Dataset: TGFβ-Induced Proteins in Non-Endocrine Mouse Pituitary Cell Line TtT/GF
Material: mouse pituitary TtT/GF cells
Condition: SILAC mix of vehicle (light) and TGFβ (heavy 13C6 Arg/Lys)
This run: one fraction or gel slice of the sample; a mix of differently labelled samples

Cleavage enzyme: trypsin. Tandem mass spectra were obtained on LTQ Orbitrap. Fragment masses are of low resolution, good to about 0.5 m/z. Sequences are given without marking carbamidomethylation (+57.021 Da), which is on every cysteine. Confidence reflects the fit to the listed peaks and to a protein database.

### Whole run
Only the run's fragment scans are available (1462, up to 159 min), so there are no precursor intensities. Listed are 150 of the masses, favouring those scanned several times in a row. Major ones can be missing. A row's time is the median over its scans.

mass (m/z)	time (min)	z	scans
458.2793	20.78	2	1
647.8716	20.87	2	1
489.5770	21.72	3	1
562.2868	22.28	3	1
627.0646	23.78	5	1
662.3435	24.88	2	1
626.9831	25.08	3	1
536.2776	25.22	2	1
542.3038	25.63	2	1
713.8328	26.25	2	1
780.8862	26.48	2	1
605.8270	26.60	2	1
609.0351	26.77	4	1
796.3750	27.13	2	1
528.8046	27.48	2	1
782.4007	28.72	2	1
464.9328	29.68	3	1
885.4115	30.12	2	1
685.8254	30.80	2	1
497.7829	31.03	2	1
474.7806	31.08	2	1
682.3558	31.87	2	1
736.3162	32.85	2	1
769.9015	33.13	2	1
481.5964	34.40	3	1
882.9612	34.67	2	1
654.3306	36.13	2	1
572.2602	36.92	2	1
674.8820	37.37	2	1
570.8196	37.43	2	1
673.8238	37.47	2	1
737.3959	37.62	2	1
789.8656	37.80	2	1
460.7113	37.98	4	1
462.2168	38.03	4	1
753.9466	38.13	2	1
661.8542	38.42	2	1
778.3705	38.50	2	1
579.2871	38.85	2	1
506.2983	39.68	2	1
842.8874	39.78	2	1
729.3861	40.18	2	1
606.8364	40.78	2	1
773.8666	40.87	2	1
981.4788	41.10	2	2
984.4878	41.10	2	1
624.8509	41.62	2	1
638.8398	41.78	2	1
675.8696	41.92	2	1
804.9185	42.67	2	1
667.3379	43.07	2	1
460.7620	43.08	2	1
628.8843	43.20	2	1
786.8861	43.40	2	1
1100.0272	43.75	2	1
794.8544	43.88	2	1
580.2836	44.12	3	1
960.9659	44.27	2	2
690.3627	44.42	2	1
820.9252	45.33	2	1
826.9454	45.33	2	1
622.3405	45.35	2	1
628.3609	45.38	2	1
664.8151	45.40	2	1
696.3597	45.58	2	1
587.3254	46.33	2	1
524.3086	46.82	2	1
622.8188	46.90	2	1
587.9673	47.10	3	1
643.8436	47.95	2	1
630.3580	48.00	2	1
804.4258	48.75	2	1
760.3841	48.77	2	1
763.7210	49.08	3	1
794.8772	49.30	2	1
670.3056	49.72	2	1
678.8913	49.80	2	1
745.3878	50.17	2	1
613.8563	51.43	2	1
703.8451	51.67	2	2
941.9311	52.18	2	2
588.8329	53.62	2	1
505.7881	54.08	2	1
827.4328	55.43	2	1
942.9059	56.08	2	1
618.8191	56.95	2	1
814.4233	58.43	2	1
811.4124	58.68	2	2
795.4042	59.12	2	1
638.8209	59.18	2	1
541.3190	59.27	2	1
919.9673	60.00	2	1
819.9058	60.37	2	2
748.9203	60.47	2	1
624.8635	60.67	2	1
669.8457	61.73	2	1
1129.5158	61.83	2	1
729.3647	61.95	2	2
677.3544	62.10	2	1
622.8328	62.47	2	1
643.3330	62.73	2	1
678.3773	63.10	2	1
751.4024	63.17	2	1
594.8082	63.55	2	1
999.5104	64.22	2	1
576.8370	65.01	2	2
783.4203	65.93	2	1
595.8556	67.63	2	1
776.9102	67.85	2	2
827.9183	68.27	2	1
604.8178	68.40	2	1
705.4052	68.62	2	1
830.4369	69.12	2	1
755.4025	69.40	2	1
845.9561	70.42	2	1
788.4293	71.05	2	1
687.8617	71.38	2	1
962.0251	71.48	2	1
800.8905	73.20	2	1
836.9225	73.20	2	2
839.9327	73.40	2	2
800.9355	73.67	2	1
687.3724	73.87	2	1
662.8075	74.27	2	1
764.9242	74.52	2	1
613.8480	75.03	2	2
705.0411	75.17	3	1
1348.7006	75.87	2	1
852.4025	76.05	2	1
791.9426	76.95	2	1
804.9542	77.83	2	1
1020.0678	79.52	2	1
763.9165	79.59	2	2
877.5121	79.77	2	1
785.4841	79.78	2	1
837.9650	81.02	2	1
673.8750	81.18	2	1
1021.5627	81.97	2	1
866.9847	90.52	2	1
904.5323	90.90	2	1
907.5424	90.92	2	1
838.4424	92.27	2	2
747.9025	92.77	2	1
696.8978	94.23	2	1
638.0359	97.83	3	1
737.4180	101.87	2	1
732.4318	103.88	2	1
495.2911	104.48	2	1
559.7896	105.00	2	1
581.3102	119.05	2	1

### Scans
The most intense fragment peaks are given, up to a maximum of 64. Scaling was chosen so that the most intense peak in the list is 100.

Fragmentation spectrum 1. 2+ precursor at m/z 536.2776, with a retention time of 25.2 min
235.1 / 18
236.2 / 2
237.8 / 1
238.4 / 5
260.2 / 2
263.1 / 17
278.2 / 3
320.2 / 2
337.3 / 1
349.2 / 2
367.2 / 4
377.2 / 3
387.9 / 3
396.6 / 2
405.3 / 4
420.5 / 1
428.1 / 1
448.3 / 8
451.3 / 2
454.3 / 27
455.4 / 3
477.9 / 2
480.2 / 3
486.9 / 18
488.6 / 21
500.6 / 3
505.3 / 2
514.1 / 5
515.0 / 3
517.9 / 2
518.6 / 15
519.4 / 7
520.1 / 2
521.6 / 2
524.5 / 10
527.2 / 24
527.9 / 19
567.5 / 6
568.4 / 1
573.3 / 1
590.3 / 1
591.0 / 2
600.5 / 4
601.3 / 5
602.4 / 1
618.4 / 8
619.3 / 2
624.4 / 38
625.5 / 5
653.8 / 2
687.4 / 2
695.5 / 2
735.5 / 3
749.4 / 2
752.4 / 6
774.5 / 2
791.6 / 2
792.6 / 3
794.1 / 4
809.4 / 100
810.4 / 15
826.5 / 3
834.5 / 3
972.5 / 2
Peptide matches:
1. VYGQGLSEGR[Label:13C(6)] (firm, 99%)
Peaks accounted for:
ion	m/z
a(2)	235.1
b(2)	263.1
b(3)	320.2
y(3)	367.2
y(8)(2+)	405.3
b(4)	448.3
y(4)	454.3
y(4) M+1	455.4
y(9)(2+)	486.9
b(5)	505.3
precursor-H2O(2+)	527.2
y(5)	567.5
y(5) M+1	568.4
b(6)-H2O	600.5
b(6)-NH3	601.3
b(6)-NH3 M+1	602.4
b(6)	618.4
b(6) M+1	619.3
y(6)	624.4
y(6) M+1	625.5
y(7)-NH3	735.5
y(7)	752.4
y(8)	809.4
y(8) M+1	810.4
b(8)	834.5
y(9)	972.5

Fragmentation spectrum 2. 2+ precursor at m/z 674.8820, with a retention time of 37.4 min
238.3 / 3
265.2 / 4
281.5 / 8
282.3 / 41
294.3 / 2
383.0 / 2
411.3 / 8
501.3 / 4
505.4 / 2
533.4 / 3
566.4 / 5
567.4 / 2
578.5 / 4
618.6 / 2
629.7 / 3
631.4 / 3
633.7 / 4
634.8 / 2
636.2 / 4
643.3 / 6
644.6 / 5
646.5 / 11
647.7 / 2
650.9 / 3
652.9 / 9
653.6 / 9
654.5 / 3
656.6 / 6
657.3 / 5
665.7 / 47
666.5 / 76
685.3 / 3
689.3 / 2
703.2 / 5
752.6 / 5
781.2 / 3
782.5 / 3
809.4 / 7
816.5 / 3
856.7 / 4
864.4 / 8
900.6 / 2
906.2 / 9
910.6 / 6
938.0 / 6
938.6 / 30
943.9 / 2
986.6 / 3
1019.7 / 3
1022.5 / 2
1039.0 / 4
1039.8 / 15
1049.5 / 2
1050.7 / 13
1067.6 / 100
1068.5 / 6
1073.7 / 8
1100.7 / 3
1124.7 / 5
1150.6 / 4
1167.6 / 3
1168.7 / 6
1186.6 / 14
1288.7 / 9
Peptide matches:
1. R[Label:13C(6)]ISGLIYEETR[Label:13C(6)] (firm, 99%)
Peaks accounted for:
ion	m/z
y(2)-NH3	265.2
y(2)	282.3
y(3)	411.3
a(5)	505.4
b(5)	533.4
b(6)	646.5
precursor-H2O(2+)	665.7
b(7)	809.4
y(6)	816.5
a(8)	910.6
b(8)	938.6
y(8)	986.6
a(9)	1039.8
b(9)-NH3	1050.7
b(9)	1067.6
b(9) M+1	1068.5
y(9)	1073.7
y(10)	1186.6

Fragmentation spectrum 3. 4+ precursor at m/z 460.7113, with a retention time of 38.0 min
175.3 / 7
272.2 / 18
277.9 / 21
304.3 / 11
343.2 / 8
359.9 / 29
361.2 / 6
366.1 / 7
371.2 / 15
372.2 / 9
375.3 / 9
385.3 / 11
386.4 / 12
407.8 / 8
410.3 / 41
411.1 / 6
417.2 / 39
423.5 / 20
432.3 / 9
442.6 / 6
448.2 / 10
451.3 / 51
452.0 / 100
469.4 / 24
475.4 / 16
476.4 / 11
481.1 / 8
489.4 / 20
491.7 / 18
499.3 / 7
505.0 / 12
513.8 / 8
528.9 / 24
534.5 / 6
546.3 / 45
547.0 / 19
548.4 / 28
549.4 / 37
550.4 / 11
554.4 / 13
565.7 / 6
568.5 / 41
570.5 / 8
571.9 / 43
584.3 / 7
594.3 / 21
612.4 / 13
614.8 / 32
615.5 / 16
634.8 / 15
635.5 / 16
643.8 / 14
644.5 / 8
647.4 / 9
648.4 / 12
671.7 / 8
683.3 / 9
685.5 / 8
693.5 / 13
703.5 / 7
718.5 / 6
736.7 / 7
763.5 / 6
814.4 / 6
Peptide matches:
1. HTEMIHNYMEHLER (firm, 99%)
Peaks accounted for:
ion	m/z
y(1)	175.3
y(4)(2+)	277.9
y(2)	304.3
b(6)(2+)	375.3
y(6)(2+)	407.8
y(9)(3+)	410.3
y(3)	417.2
b(7)(2+)	432.3
y(7)(2+)	489.4
y(11)(3+)	491.7
b(4)	499.3
b(8)(2+)	513.8
y(8)(2+)	546.3
y(4)	554.4
y(13)(3+)	568.5
a(5)	584.3
b(5)-H2O	594.3
b(5)	612.4
y(9)(2+)	614.8
b(10)(2+)	643.8
y(10)(2+)	671.7
y(5)	683.3
y(11)(2+)	736.7
y(6)	814.4

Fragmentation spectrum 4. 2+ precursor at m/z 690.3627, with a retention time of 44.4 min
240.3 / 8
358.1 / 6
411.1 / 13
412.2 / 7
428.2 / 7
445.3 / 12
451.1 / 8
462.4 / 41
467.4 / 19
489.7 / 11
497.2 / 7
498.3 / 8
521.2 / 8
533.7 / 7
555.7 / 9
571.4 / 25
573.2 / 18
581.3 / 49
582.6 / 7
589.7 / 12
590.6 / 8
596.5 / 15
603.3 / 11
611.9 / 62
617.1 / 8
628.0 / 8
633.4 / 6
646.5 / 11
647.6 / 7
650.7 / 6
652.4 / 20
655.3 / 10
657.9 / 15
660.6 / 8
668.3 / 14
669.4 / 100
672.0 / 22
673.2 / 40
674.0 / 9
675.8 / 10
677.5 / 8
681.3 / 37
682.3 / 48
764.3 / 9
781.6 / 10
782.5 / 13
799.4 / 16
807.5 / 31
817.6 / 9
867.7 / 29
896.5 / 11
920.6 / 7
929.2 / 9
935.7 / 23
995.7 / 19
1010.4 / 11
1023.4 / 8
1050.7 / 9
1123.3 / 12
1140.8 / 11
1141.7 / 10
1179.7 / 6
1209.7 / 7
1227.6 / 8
Peptide matches:
1. SNQDQILNNLSK[Label:13C(6)] (firm, 99%)
Peaks accounted for:
ion	m/z
y(2)	240.3
b(4)-NH3	428.2
b(4)	445.3
y(4)	467.4
b(5)	573.2
y(5)	581.3
b(6)-H2O	668.3
b(6)-NH3	669.4
precursor-H2O(2+)	681.3
precursor-NH3(2+)	682.3
b(7)	799.4
y(7)	807.5
b(8)-NH3	896.5
y(8)	935.7
b(9)-NH3	1010.4
y(9)	1050.7
b(11)-H2O	1209.7
b(11)	1227.6

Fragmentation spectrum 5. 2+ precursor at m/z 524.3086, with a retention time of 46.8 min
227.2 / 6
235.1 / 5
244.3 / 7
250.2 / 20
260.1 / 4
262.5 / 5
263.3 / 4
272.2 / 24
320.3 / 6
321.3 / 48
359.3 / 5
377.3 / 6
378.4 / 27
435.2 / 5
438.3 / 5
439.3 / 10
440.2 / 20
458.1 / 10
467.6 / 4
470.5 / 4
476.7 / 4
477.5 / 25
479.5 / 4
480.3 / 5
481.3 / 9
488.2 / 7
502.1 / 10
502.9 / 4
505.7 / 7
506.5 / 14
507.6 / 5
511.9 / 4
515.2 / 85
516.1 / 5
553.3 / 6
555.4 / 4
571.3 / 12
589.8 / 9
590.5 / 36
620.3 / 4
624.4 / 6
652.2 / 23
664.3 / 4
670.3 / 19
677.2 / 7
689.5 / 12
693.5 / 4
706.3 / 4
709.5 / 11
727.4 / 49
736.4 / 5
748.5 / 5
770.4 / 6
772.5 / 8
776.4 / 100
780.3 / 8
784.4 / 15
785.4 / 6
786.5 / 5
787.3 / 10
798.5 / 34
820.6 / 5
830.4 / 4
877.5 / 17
Peptide matches:
1. DGVSVLVGAPK[Label:13C(6)] (firm, 99%)
Peaks accounted for:
ion	m/z
y(2)	250.2
b(3)	272.2
y(3)	321.3
b(4)	359.3
y(4)	378.4
y(9)(2+)	438.3
b(5)-H2O	440.2
y(5)	477.5
precursor-H2O(2+)	515.2
b(6)-H2O	553.3
b(6)	571.3
y(6)	590.5
b(7)	670.3
y(7)	689.5
b(8)-H2O	709.5
b(8)	727.4
y(8)	776.4
b(9)	798.5
b(10)-H2O	877.5

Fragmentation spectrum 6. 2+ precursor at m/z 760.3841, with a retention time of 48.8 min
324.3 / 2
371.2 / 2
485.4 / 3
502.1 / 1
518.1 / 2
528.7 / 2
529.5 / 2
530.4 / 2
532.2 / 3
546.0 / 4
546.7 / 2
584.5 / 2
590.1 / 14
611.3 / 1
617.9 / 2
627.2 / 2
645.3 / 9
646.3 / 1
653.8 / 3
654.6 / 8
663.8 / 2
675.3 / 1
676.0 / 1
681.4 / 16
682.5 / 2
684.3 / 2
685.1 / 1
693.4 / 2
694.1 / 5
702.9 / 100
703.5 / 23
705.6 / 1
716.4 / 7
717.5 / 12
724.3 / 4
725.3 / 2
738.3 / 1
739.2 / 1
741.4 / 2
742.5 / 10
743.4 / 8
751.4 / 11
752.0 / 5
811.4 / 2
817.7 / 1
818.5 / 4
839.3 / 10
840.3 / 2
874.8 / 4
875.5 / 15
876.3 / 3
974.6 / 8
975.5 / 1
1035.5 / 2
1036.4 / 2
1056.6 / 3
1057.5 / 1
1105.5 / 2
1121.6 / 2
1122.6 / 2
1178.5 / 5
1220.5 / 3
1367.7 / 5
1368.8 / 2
Peptide matches:
1. DPEGFVGHPVNAFK[Label:13C(6)] (firm, 99%)
Peaks accounted for:
ion	m/z
b(3)-H2O	324.3
y(4)	485.4
y(11)(2+)	590.1
b(6)	645.3
b(6) M+1	646.3
y(12)(2+)	654.6
y(6)	681.4
y(6) M+1	682.5
y(13)(2+)	702.9
precursor-H2O(2+)	751.4
y(7)	818.5
b(8)	839.3
b(8) M+1	840.3
y(8)	875.5
y(8) M+1	876.3
y(9)	974.6
y(9) M+1	975.5
y(11)	1178.5
b(12)	1220.5
b(13)	1367.7
b(13) M+1	1368.8

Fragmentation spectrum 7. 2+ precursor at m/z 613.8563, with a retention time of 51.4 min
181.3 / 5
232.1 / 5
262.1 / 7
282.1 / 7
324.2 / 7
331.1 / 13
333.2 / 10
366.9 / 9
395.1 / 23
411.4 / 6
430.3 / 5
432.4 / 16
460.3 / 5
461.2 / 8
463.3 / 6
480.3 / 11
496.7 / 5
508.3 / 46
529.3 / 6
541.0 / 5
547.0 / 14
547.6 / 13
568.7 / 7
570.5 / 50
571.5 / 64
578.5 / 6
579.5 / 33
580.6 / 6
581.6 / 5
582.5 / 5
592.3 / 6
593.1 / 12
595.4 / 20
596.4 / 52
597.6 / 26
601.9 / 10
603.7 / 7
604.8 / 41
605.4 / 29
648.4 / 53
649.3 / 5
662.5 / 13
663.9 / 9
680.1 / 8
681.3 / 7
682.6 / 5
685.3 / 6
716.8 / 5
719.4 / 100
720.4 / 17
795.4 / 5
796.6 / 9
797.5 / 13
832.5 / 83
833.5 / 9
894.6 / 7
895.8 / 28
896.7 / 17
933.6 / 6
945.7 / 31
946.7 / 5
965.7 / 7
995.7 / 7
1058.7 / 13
Peptide matches:
1. APILIATDVASR (firm, 99%)
Peaks accounted for:
ion	m/z
y(2)	262.1
b(3)	282.1
y(3)	333.2
y(4)	432.4
a(5)	480.3
b(5)	508.3
y(5)-H2O	529.3
y(5)	547.6
y(11)(2+)	578.5
b(6)	579.5
b(6) M+1	580.6
precursor-H2O(2+)	604.8
y(6)	648.4
y(6) M+1	649.3
b(7)-H2O	662.5
y(7)	719.4
y(7) M+1	720.4
b(8)	795.4
y(8)	832.5
y(8) M+1	833.5
b(9)	894.6
y(9)	945.7
y(9) M+1	946.7
b(10)	965.7
y(10)	1058.7

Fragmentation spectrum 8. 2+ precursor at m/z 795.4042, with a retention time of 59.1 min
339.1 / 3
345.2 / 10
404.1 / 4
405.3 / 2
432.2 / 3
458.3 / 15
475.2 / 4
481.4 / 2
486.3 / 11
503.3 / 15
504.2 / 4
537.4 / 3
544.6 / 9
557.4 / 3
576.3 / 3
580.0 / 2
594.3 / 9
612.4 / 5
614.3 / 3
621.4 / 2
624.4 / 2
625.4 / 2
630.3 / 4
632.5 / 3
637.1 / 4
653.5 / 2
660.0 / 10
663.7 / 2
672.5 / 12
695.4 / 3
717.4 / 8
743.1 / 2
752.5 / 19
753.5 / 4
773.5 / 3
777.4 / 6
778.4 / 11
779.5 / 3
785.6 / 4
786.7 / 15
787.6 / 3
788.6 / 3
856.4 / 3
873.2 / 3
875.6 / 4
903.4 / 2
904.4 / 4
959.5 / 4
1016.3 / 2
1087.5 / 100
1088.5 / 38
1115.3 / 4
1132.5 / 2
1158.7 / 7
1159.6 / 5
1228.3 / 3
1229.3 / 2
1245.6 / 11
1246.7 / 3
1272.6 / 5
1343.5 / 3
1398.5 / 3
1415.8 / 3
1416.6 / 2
Peptide matches:
1. VFANAPDSACVIGLR (firm, 99%)
Peaks accounted for:
ion	m/z
y(3)	345.2
b(4)	432.2
y(4)	458.3
b(5)-NH3	486.3
b(5)	503.3
b(5) M+1	504.2
y(10)(2+)	544.6
y(5)	557.4
y(13)(2+)	672.5
y(6)	717.4
precursor-H2O(2+)	786.7
b(9)-NH3	856.4
y(8)	875.6
y(10)	1087.5
y(10) M+1	1088.5
b(11)	1132.5
y(11)	1158.7
y(11) M+1	1159.6
b(12)	1245.6
b(12) M+1	1246.7
y(12)	1272.6
b(14)	1415.8
b(14) M+1	1416.6

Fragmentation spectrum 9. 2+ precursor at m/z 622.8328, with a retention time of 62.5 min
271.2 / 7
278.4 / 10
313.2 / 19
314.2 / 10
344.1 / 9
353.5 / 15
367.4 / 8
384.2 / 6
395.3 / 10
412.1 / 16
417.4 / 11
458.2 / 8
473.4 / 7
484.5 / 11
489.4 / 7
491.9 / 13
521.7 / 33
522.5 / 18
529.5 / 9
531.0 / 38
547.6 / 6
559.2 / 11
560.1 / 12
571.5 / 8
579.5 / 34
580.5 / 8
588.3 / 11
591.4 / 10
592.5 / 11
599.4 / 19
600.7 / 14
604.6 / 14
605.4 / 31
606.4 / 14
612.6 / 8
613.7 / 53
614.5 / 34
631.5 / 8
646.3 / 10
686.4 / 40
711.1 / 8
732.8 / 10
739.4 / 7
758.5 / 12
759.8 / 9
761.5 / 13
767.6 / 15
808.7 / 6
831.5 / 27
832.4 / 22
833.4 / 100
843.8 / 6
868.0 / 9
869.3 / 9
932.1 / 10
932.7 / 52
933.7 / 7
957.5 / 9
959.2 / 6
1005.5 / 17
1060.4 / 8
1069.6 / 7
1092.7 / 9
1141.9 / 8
Peptide matches:
1. LAQVFSDMISK[Label:13C(6)] (firm, 99%)
Peaks accounted for:
ion	m/z
b(3)	313.2
y(3)	353.5
a(4)	384.2
b(4)-NH3	395.3
b(4)	412.1
y(7)(2+)	417.4
y(4)	484.5
y(9)(2+)	531.0
b(5)	559.2
y(5)	599.4
precursor-H2O(2+)	613.7
b(6)	646.3
y(6)	686.4
b(7)	761.5
y(7)	833.4
y(8)	932.7
y(8) M+1	933.7
b(9)	1005.5
y(9)	1060.4
b(10)	1092.7

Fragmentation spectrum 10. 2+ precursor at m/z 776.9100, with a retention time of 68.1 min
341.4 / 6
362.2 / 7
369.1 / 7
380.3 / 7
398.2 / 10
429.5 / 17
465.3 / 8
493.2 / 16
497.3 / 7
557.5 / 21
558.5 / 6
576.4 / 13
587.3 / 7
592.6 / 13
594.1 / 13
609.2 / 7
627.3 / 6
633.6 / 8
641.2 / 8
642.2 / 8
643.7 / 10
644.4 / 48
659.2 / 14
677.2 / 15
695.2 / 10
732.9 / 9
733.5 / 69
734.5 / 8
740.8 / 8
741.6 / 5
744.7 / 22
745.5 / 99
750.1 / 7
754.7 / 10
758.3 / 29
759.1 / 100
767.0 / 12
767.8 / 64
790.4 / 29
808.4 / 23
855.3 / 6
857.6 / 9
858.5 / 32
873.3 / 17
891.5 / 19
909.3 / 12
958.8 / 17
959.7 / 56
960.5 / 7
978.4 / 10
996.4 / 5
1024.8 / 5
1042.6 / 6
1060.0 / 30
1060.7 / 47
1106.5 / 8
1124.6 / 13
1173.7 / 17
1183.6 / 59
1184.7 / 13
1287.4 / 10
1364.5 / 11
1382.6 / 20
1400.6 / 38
Peptide matches:
1. YSELTTLTSQYIK[Label:13C(6)] (firm, 99%)
Peaks accounted for:
ion	m/z
b(3)-H2O	362.2
b(3)	380.3
y(3)	429.5
a(4)	465.3
b(4)	493.2
y(4)	557.5
y(4) M+1	558.5
b(5)-H2O	576.4
y(10)(2+)	587.3
b(5)	594.1
y(5)-NH3	627.3
y(5)	644.4
y(6)	745.5
precursor-H2O(2+)	767.8
b(7)-H2O	790.4
b(7)	808.4
y(7)	858.5
b(8)-H2O	891.5
b(8)	909.3
y(8)	959.7
y(8) M+1	960.5
b(9)-H2O	978.4
b(9)	996.4
y(9)-H2O	1042.6
y(9)	1060.7
b(10)-H2O	1106.5
b(10)	1124.6
y(10)	1173.7
b(12)-H2O	1382.6
b(12)	1400.6

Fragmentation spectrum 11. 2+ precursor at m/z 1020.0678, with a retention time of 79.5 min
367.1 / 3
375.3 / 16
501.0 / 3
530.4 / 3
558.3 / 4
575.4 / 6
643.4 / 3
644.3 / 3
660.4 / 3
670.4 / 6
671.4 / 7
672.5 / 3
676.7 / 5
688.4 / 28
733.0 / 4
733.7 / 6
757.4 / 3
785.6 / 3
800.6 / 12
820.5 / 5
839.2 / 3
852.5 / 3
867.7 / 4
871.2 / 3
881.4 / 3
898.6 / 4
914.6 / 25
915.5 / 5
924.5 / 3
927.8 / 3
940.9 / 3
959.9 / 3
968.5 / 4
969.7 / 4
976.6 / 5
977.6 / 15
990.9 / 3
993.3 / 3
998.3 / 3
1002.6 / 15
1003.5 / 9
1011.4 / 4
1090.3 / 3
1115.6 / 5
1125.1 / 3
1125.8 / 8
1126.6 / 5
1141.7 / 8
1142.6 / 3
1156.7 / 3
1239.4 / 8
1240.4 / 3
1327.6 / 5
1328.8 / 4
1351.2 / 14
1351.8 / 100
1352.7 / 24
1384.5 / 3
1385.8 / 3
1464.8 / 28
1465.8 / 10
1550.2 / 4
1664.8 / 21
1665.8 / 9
Peptide matches:
1. GQIYILPIQVNPVNDPPR[Label:13C(6)] (firm, 99%)
Peaks accounted for:
ion	m/z
y(3)	375.3
b(5)-NH3	558.3
b(5)	575.4
a(6)	660.4
b(6)-H2O	670.4
b(6)-NH3	671.4
b(6)-NH3 M+1	672.5
b(6)	688.4
y(13)(2+)	733.0
a(7)	757.4
b(7)	785.6
y(7)	800.6
y(15)(2+)	871.2
b(8)-NH3	881.4
b(8)	898.6
y(8)	914.6
y(8) M+1	915.5
y(16)(2+)	927.8
b(10)	1125.8
y(10)	1141.7
y(10) M+1	1142.6
y(12)	1351.8
y(12) M+1	1352.7
y(13)	1464.8
y(13) M+1	1465.8
b(15)	1664.8
b(15) M+1	1665.8

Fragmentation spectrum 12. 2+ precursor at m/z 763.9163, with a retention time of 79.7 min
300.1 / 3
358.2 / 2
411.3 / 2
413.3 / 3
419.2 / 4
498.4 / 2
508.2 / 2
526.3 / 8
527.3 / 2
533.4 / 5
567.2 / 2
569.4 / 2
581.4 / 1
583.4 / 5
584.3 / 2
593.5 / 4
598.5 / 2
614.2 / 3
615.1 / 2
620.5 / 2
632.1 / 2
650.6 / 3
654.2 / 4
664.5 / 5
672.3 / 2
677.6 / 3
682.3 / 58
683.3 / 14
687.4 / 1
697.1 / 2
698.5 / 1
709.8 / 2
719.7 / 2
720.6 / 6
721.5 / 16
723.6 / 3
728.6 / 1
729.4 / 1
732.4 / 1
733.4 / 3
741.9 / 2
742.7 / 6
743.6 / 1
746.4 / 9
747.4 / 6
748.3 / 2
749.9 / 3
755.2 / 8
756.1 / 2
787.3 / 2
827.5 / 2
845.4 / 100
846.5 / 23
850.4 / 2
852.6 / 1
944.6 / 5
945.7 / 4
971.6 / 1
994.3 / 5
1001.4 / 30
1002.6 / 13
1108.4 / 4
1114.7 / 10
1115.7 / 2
Peptide matches:
1. DALLLGVPAGSNPFR (firm, 99%)
Peaks accounted for:
ion	m/z
b(3)	300.1
b(4)	413.3
y(3)	419.2
b(5)	526.3
b(5) M+1	527.3
y(4)	533.4
b(6)	583.4
b(6) M+1	584.3
b(7)-H2O	664.5
b(7)	682.3
b(7) M+1	683.3
precursor-H2O(2+)	755.2
y(8)-H2O	827.5
y(8)	845.4
y(8) M+1	846.5
y(9)	944.6
y(9) M+1	945.7
y(10)	1001.4
y(10) M+1	1002.6
b(12)	1108.4
y(11)	1114.7
y(11) M+1	1115.7

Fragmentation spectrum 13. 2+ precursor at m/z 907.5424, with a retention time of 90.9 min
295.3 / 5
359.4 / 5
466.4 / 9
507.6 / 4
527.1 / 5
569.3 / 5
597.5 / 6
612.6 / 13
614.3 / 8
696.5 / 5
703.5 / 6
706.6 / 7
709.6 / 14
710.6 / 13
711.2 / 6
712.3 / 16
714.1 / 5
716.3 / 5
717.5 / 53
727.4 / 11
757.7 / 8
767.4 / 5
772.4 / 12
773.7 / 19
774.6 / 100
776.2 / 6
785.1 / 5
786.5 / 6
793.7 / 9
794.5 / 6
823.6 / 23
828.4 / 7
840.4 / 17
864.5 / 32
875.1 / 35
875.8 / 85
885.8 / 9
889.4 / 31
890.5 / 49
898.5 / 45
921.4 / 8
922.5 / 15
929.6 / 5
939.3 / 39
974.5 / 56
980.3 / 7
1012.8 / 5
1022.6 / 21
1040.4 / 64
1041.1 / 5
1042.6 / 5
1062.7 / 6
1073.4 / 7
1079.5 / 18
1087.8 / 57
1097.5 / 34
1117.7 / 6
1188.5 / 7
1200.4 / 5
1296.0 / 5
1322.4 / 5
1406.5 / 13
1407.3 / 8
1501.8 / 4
Peptide matches:
1. QLDSGLLLVTGPLVINR[Label:13C(6)] (firm, 99%)
Peaks accounted for:
ion	m/z
y(2)	295.3
b(6)	614.3
y(6)	717.5
b(7)	727.4
y(7)	774.6
b(8)-NH3	823.6
b(8)	840.4
y(8)	875.8
precursor-H2O(2+)	898.5
b(9)-H2O	921.4
b(9)-NH3	922.5
b(9)	939.3
y(9)	974.5
b(10)-H2O	1022.6
b(10)	1040.4
b(11)-H2O	1079.5
y(10)	1087.8
b(11)	1097.5
b(14)	1406.5
b(15)-H2O	1501.8

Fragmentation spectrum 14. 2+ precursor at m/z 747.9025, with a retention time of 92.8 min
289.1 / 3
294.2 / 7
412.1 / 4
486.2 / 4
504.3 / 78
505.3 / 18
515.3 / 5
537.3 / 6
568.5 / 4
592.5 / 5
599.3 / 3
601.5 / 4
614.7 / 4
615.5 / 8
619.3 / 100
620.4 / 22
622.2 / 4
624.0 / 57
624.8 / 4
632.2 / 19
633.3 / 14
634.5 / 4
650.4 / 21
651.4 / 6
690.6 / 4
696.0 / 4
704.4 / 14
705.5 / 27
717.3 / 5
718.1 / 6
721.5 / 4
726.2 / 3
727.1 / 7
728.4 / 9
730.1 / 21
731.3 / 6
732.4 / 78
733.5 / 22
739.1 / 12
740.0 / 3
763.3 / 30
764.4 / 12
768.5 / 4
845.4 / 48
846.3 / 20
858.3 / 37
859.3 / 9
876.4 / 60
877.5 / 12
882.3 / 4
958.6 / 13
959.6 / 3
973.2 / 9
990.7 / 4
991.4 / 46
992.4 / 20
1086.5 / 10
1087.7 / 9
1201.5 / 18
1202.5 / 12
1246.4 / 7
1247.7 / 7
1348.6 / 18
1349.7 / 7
Peptide matches:
1. TFCQLILDPIFK (firm, 99%)
Peaks accounted for:
ion	m/z
y(2)	294.2
y(4)-H2O	486.2
y(4)	504.3
y(4) M+1	505.3
b(4)	537.3
y(5)	619.3
y(5) M+1	620.4
a(5)	622.2
y(10)(2+)	624.0
b(5)-H2O	632.2
b(5)	650.4
b(5) M+1	651.4
y(6)	732.4
y(6) M+1	733.5
precursor-H2O(2+)	739.1
b(6)	763.3
b(6) M+1	764.4
y(7)	845.4
y(7) M+1	846.3
b(7)	876.4
b(7) M+1	877.5
y(8)	958.6
y(8) M+1	959.6
b(8)	991.4
b(8) M+1	992.4
y(9)	1086.5
b(10)	1201.5
b(10) M+1	1202.5
b(11)	1348.6
b(11) M+1	1349.7

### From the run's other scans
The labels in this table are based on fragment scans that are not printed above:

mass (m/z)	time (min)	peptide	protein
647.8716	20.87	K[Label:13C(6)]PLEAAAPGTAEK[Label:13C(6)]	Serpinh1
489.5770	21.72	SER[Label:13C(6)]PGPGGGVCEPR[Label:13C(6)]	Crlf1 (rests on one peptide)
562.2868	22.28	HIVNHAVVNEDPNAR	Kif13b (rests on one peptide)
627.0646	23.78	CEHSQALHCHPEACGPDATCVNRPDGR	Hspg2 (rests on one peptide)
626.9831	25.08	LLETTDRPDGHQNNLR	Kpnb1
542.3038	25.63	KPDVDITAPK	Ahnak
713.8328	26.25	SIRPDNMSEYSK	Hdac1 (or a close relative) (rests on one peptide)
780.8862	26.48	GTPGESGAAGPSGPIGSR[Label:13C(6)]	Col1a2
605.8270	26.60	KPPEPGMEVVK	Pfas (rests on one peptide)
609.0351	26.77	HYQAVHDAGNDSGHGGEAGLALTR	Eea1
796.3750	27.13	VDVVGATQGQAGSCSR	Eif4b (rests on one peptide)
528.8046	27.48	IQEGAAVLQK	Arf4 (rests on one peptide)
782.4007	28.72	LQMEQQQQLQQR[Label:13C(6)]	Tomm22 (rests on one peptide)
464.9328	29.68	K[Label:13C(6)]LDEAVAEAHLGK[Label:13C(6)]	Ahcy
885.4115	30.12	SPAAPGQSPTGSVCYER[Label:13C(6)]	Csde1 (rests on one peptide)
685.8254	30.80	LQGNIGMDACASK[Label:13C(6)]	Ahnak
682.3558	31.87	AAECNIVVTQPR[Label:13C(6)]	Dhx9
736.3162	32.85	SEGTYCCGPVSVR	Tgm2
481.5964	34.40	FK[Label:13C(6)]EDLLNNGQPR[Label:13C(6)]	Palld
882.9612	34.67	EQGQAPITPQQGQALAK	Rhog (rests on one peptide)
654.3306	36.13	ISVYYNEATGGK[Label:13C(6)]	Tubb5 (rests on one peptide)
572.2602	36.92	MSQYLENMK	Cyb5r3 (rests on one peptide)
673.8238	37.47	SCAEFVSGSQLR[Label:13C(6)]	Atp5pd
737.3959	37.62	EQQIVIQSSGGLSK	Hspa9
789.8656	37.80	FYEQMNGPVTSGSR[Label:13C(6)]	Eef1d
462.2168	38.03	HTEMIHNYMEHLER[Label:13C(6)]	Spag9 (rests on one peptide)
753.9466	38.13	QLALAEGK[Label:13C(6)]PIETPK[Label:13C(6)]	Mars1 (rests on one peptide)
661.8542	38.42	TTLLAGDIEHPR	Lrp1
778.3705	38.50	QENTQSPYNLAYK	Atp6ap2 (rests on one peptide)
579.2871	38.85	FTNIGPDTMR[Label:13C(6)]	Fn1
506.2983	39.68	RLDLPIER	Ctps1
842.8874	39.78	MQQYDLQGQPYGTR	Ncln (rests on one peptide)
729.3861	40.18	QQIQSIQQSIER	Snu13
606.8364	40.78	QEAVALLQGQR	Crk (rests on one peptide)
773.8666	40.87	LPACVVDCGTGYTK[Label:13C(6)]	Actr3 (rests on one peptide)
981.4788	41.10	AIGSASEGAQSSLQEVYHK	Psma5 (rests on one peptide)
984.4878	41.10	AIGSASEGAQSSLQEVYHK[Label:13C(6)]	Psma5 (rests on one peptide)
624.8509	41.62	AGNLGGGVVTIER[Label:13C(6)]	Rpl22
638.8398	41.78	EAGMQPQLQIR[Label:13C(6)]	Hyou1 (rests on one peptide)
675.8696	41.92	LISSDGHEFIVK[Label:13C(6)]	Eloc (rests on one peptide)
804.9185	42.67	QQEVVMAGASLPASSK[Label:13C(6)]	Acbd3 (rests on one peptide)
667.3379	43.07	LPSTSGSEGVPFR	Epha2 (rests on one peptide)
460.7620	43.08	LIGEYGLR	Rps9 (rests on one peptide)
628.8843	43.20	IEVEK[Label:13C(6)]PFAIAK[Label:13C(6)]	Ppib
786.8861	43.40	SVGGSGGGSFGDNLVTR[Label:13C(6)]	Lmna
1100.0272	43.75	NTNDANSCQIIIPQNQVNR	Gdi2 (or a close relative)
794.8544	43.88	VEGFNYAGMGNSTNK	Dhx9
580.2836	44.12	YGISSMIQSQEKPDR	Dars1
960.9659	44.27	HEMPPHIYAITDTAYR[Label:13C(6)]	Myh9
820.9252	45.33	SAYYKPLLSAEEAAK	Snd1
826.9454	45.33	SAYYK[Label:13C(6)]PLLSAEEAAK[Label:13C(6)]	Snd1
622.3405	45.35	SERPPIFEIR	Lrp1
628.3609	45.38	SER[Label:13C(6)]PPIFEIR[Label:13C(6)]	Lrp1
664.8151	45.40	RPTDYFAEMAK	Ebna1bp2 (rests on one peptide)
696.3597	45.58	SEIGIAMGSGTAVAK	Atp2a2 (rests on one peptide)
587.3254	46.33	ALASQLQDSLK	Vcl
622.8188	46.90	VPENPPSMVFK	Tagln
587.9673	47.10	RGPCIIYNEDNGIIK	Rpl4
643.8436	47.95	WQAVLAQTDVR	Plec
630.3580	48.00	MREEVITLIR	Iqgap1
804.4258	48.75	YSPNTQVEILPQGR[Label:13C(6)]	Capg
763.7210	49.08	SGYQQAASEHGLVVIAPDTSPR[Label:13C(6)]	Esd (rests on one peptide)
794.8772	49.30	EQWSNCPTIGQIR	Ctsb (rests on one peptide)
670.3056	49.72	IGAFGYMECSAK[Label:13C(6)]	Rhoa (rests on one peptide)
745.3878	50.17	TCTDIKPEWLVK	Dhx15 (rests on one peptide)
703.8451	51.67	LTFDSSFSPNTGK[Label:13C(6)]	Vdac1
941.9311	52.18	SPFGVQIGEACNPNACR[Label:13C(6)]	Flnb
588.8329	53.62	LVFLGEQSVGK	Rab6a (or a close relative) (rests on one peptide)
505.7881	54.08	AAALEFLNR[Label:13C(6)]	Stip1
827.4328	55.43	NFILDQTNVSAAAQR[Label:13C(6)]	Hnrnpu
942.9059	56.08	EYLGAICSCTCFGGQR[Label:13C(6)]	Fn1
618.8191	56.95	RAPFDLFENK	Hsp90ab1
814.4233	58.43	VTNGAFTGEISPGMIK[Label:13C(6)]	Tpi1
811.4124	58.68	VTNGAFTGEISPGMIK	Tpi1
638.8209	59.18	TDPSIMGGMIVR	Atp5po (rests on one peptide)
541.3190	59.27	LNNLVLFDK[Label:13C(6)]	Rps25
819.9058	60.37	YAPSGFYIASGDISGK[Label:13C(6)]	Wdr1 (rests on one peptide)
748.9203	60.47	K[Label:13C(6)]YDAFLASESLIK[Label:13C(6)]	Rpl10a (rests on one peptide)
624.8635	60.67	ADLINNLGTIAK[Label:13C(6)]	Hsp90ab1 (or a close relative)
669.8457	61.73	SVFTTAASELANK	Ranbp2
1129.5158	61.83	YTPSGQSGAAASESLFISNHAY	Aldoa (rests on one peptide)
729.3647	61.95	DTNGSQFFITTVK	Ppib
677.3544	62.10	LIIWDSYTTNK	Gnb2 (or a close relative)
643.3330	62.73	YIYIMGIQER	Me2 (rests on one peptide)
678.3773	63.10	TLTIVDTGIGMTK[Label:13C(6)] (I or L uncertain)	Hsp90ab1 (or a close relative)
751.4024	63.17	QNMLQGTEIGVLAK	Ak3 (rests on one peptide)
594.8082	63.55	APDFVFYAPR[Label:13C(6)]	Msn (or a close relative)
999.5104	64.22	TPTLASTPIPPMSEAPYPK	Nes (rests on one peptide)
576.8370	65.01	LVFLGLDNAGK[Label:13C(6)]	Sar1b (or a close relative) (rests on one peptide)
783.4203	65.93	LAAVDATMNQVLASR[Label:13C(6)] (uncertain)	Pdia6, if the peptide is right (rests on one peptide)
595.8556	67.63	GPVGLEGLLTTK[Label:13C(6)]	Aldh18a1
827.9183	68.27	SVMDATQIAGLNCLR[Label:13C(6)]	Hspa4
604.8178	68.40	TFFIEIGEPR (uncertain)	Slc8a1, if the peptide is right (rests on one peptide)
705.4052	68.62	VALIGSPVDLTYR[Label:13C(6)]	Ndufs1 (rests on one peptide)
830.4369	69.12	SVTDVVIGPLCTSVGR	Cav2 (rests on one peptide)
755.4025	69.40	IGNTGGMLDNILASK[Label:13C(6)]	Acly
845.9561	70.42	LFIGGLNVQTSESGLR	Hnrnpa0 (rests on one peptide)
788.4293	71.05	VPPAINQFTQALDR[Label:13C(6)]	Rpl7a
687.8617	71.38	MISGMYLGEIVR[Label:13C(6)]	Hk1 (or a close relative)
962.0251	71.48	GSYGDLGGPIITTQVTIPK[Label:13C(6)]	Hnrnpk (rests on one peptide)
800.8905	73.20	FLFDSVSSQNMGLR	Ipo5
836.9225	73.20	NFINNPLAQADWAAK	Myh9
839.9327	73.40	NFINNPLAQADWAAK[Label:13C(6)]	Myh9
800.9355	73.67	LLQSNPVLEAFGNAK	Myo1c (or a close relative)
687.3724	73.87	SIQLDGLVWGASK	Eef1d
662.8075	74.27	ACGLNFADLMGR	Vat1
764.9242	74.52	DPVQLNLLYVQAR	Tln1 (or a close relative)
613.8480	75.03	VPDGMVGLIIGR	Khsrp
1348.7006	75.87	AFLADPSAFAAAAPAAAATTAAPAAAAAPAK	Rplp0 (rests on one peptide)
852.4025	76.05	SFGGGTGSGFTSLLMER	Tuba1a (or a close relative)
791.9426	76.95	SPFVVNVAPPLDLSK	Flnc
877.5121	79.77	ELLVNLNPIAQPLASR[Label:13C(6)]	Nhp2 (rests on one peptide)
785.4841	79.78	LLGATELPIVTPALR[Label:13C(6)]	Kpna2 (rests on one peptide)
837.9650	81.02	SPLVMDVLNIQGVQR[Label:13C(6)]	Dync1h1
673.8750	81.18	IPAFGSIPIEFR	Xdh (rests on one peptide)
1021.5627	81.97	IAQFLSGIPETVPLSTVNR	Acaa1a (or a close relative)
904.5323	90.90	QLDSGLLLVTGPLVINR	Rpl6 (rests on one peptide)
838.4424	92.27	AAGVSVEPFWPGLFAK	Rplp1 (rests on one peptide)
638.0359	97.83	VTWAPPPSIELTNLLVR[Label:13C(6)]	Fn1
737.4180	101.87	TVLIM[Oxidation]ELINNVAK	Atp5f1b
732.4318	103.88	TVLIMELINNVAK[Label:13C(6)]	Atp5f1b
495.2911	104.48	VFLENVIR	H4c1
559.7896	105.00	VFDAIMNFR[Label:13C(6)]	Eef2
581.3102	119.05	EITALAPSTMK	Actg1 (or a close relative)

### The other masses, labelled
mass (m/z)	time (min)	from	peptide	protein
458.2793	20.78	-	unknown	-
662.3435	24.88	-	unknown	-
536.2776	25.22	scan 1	VYGQGLSEGR[Label:13C(6)]	Flnb
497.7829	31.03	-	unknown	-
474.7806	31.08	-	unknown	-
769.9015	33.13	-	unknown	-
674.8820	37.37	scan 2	R[Label:13C(6)]ISGLIYEETR[Label:13C(6)]	H4c1
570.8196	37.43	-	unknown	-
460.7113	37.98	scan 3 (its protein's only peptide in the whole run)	HTEMIHNYMEHLER	Spag9 (rests on one peptide)
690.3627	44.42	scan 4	SNQDQILNNLSK[Label:13C(6)]	Pcolce
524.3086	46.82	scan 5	DGVSVLVGAPK[Label:13C(6)]	Itga5
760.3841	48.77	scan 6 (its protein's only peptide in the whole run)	DPEGFVGHPVNAFK[Label:13C(6)]	P4ha1 (rests on one peptide)
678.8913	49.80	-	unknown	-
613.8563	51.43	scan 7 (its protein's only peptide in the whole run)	APILIATDVASR	Ddx5 (or a close relative) (rests on one peptide)
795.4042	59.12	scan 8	VFANAPDSACVIGLR	Pfkl
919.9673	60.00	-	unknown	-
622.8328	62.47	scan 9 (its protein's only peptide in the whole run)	LAQVFSDMISK[Label:13C(6)]	Tfrc (rests on one peptide)
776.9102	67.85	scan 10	YSELTTLTSQYIK[Label:13C(6)]	Plec
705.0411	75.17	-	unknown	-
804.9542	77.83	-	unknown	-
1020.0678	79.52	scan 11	GQIYILPIQVNPVNDPPR[Label:13C(6)]	Cspg4
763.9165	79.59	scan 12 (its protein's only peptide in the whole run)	DALLLGVPAGSNPFR	Gng10 (rests on one peptide)
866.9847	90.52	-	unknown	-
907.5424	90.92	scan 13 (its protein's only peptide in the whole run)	QLDSGLLLVTGPLVINR[Label:13C(6)]	Rpl6 (rests on one peptide)
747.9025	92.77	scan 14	TFCQLILDPIFK	Eef2
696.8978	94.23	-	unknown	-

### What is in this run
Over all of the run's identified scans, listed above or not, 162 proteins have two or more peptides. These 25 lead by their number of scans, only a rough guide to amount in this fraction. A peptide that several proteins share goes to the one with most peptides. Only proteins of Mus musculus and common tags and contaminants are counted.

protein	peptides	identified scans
Histone H4 (H4c1, P62806)	4	52
Plectin (Plec, Q9QXS1)	22	36
Filamin-A (Flna, Q8BTM8)	11	20
Fibronectin (Fn1, P11276)	13	19
Filamin-B (Flnb, Q80X90)	11	17
Collagen alpha-2(I) chain (Col1a2, Q01149)	10	16
Myosin-9 (Myh9, Q8VDD5)	5	16
ATP synthase F(1) complex catalytic subunit beta, mitochondrial (Atp5f1b, P56480)	5	13
Prolow-density lipoprotein receptor-related protein 1 (Lrp1, Q91ZX7)	7	11
Talin-1 (Tln1, P26039)	8	10
Cytoplasmic dynein 1 heavy chain 1 (Dync1h1, Q9JHU4)	6	10
Phosphoglycerate kinase 1 (Pgk1, P09411)	5	10
Collagen alpha-1(I) chain (Col1a1, P11087)	6	9
Tubulin alpha-1A chain (Tuba1a, P68369) (or a close relative)	4	9
Vinculin (Vcl, Q64727)	6	8
Stress-70 protein, mitochondrial (Hspa9, P38647)	5	8
Heat shock protein HSP 90-beta (Hsp90ab1, P11499)	4	8
Tubulin beta-4B chain (Tubb4b, P68372)	6	7
AHNAK nucleoprotein (Ahnak, E9Q616)	6	7
Keratin, type II cytoskeletal 1 (KRT1, P04264, Homo sapiens), a common contaminant	5	7
Importin-5 (Ipo5, Q8BKC5)	4	7
Prelamin-A/C (Lmna, P48678)	4	7
Heat shock cognate 71 kDa protein (Hspa8, P63017)	4	7
Chondroitin sulfate proteoglycan 4 (Cspg4, Q8VHY0)	4	7
Importin subunit beta-1 (Kpnb1, P70168)	3	7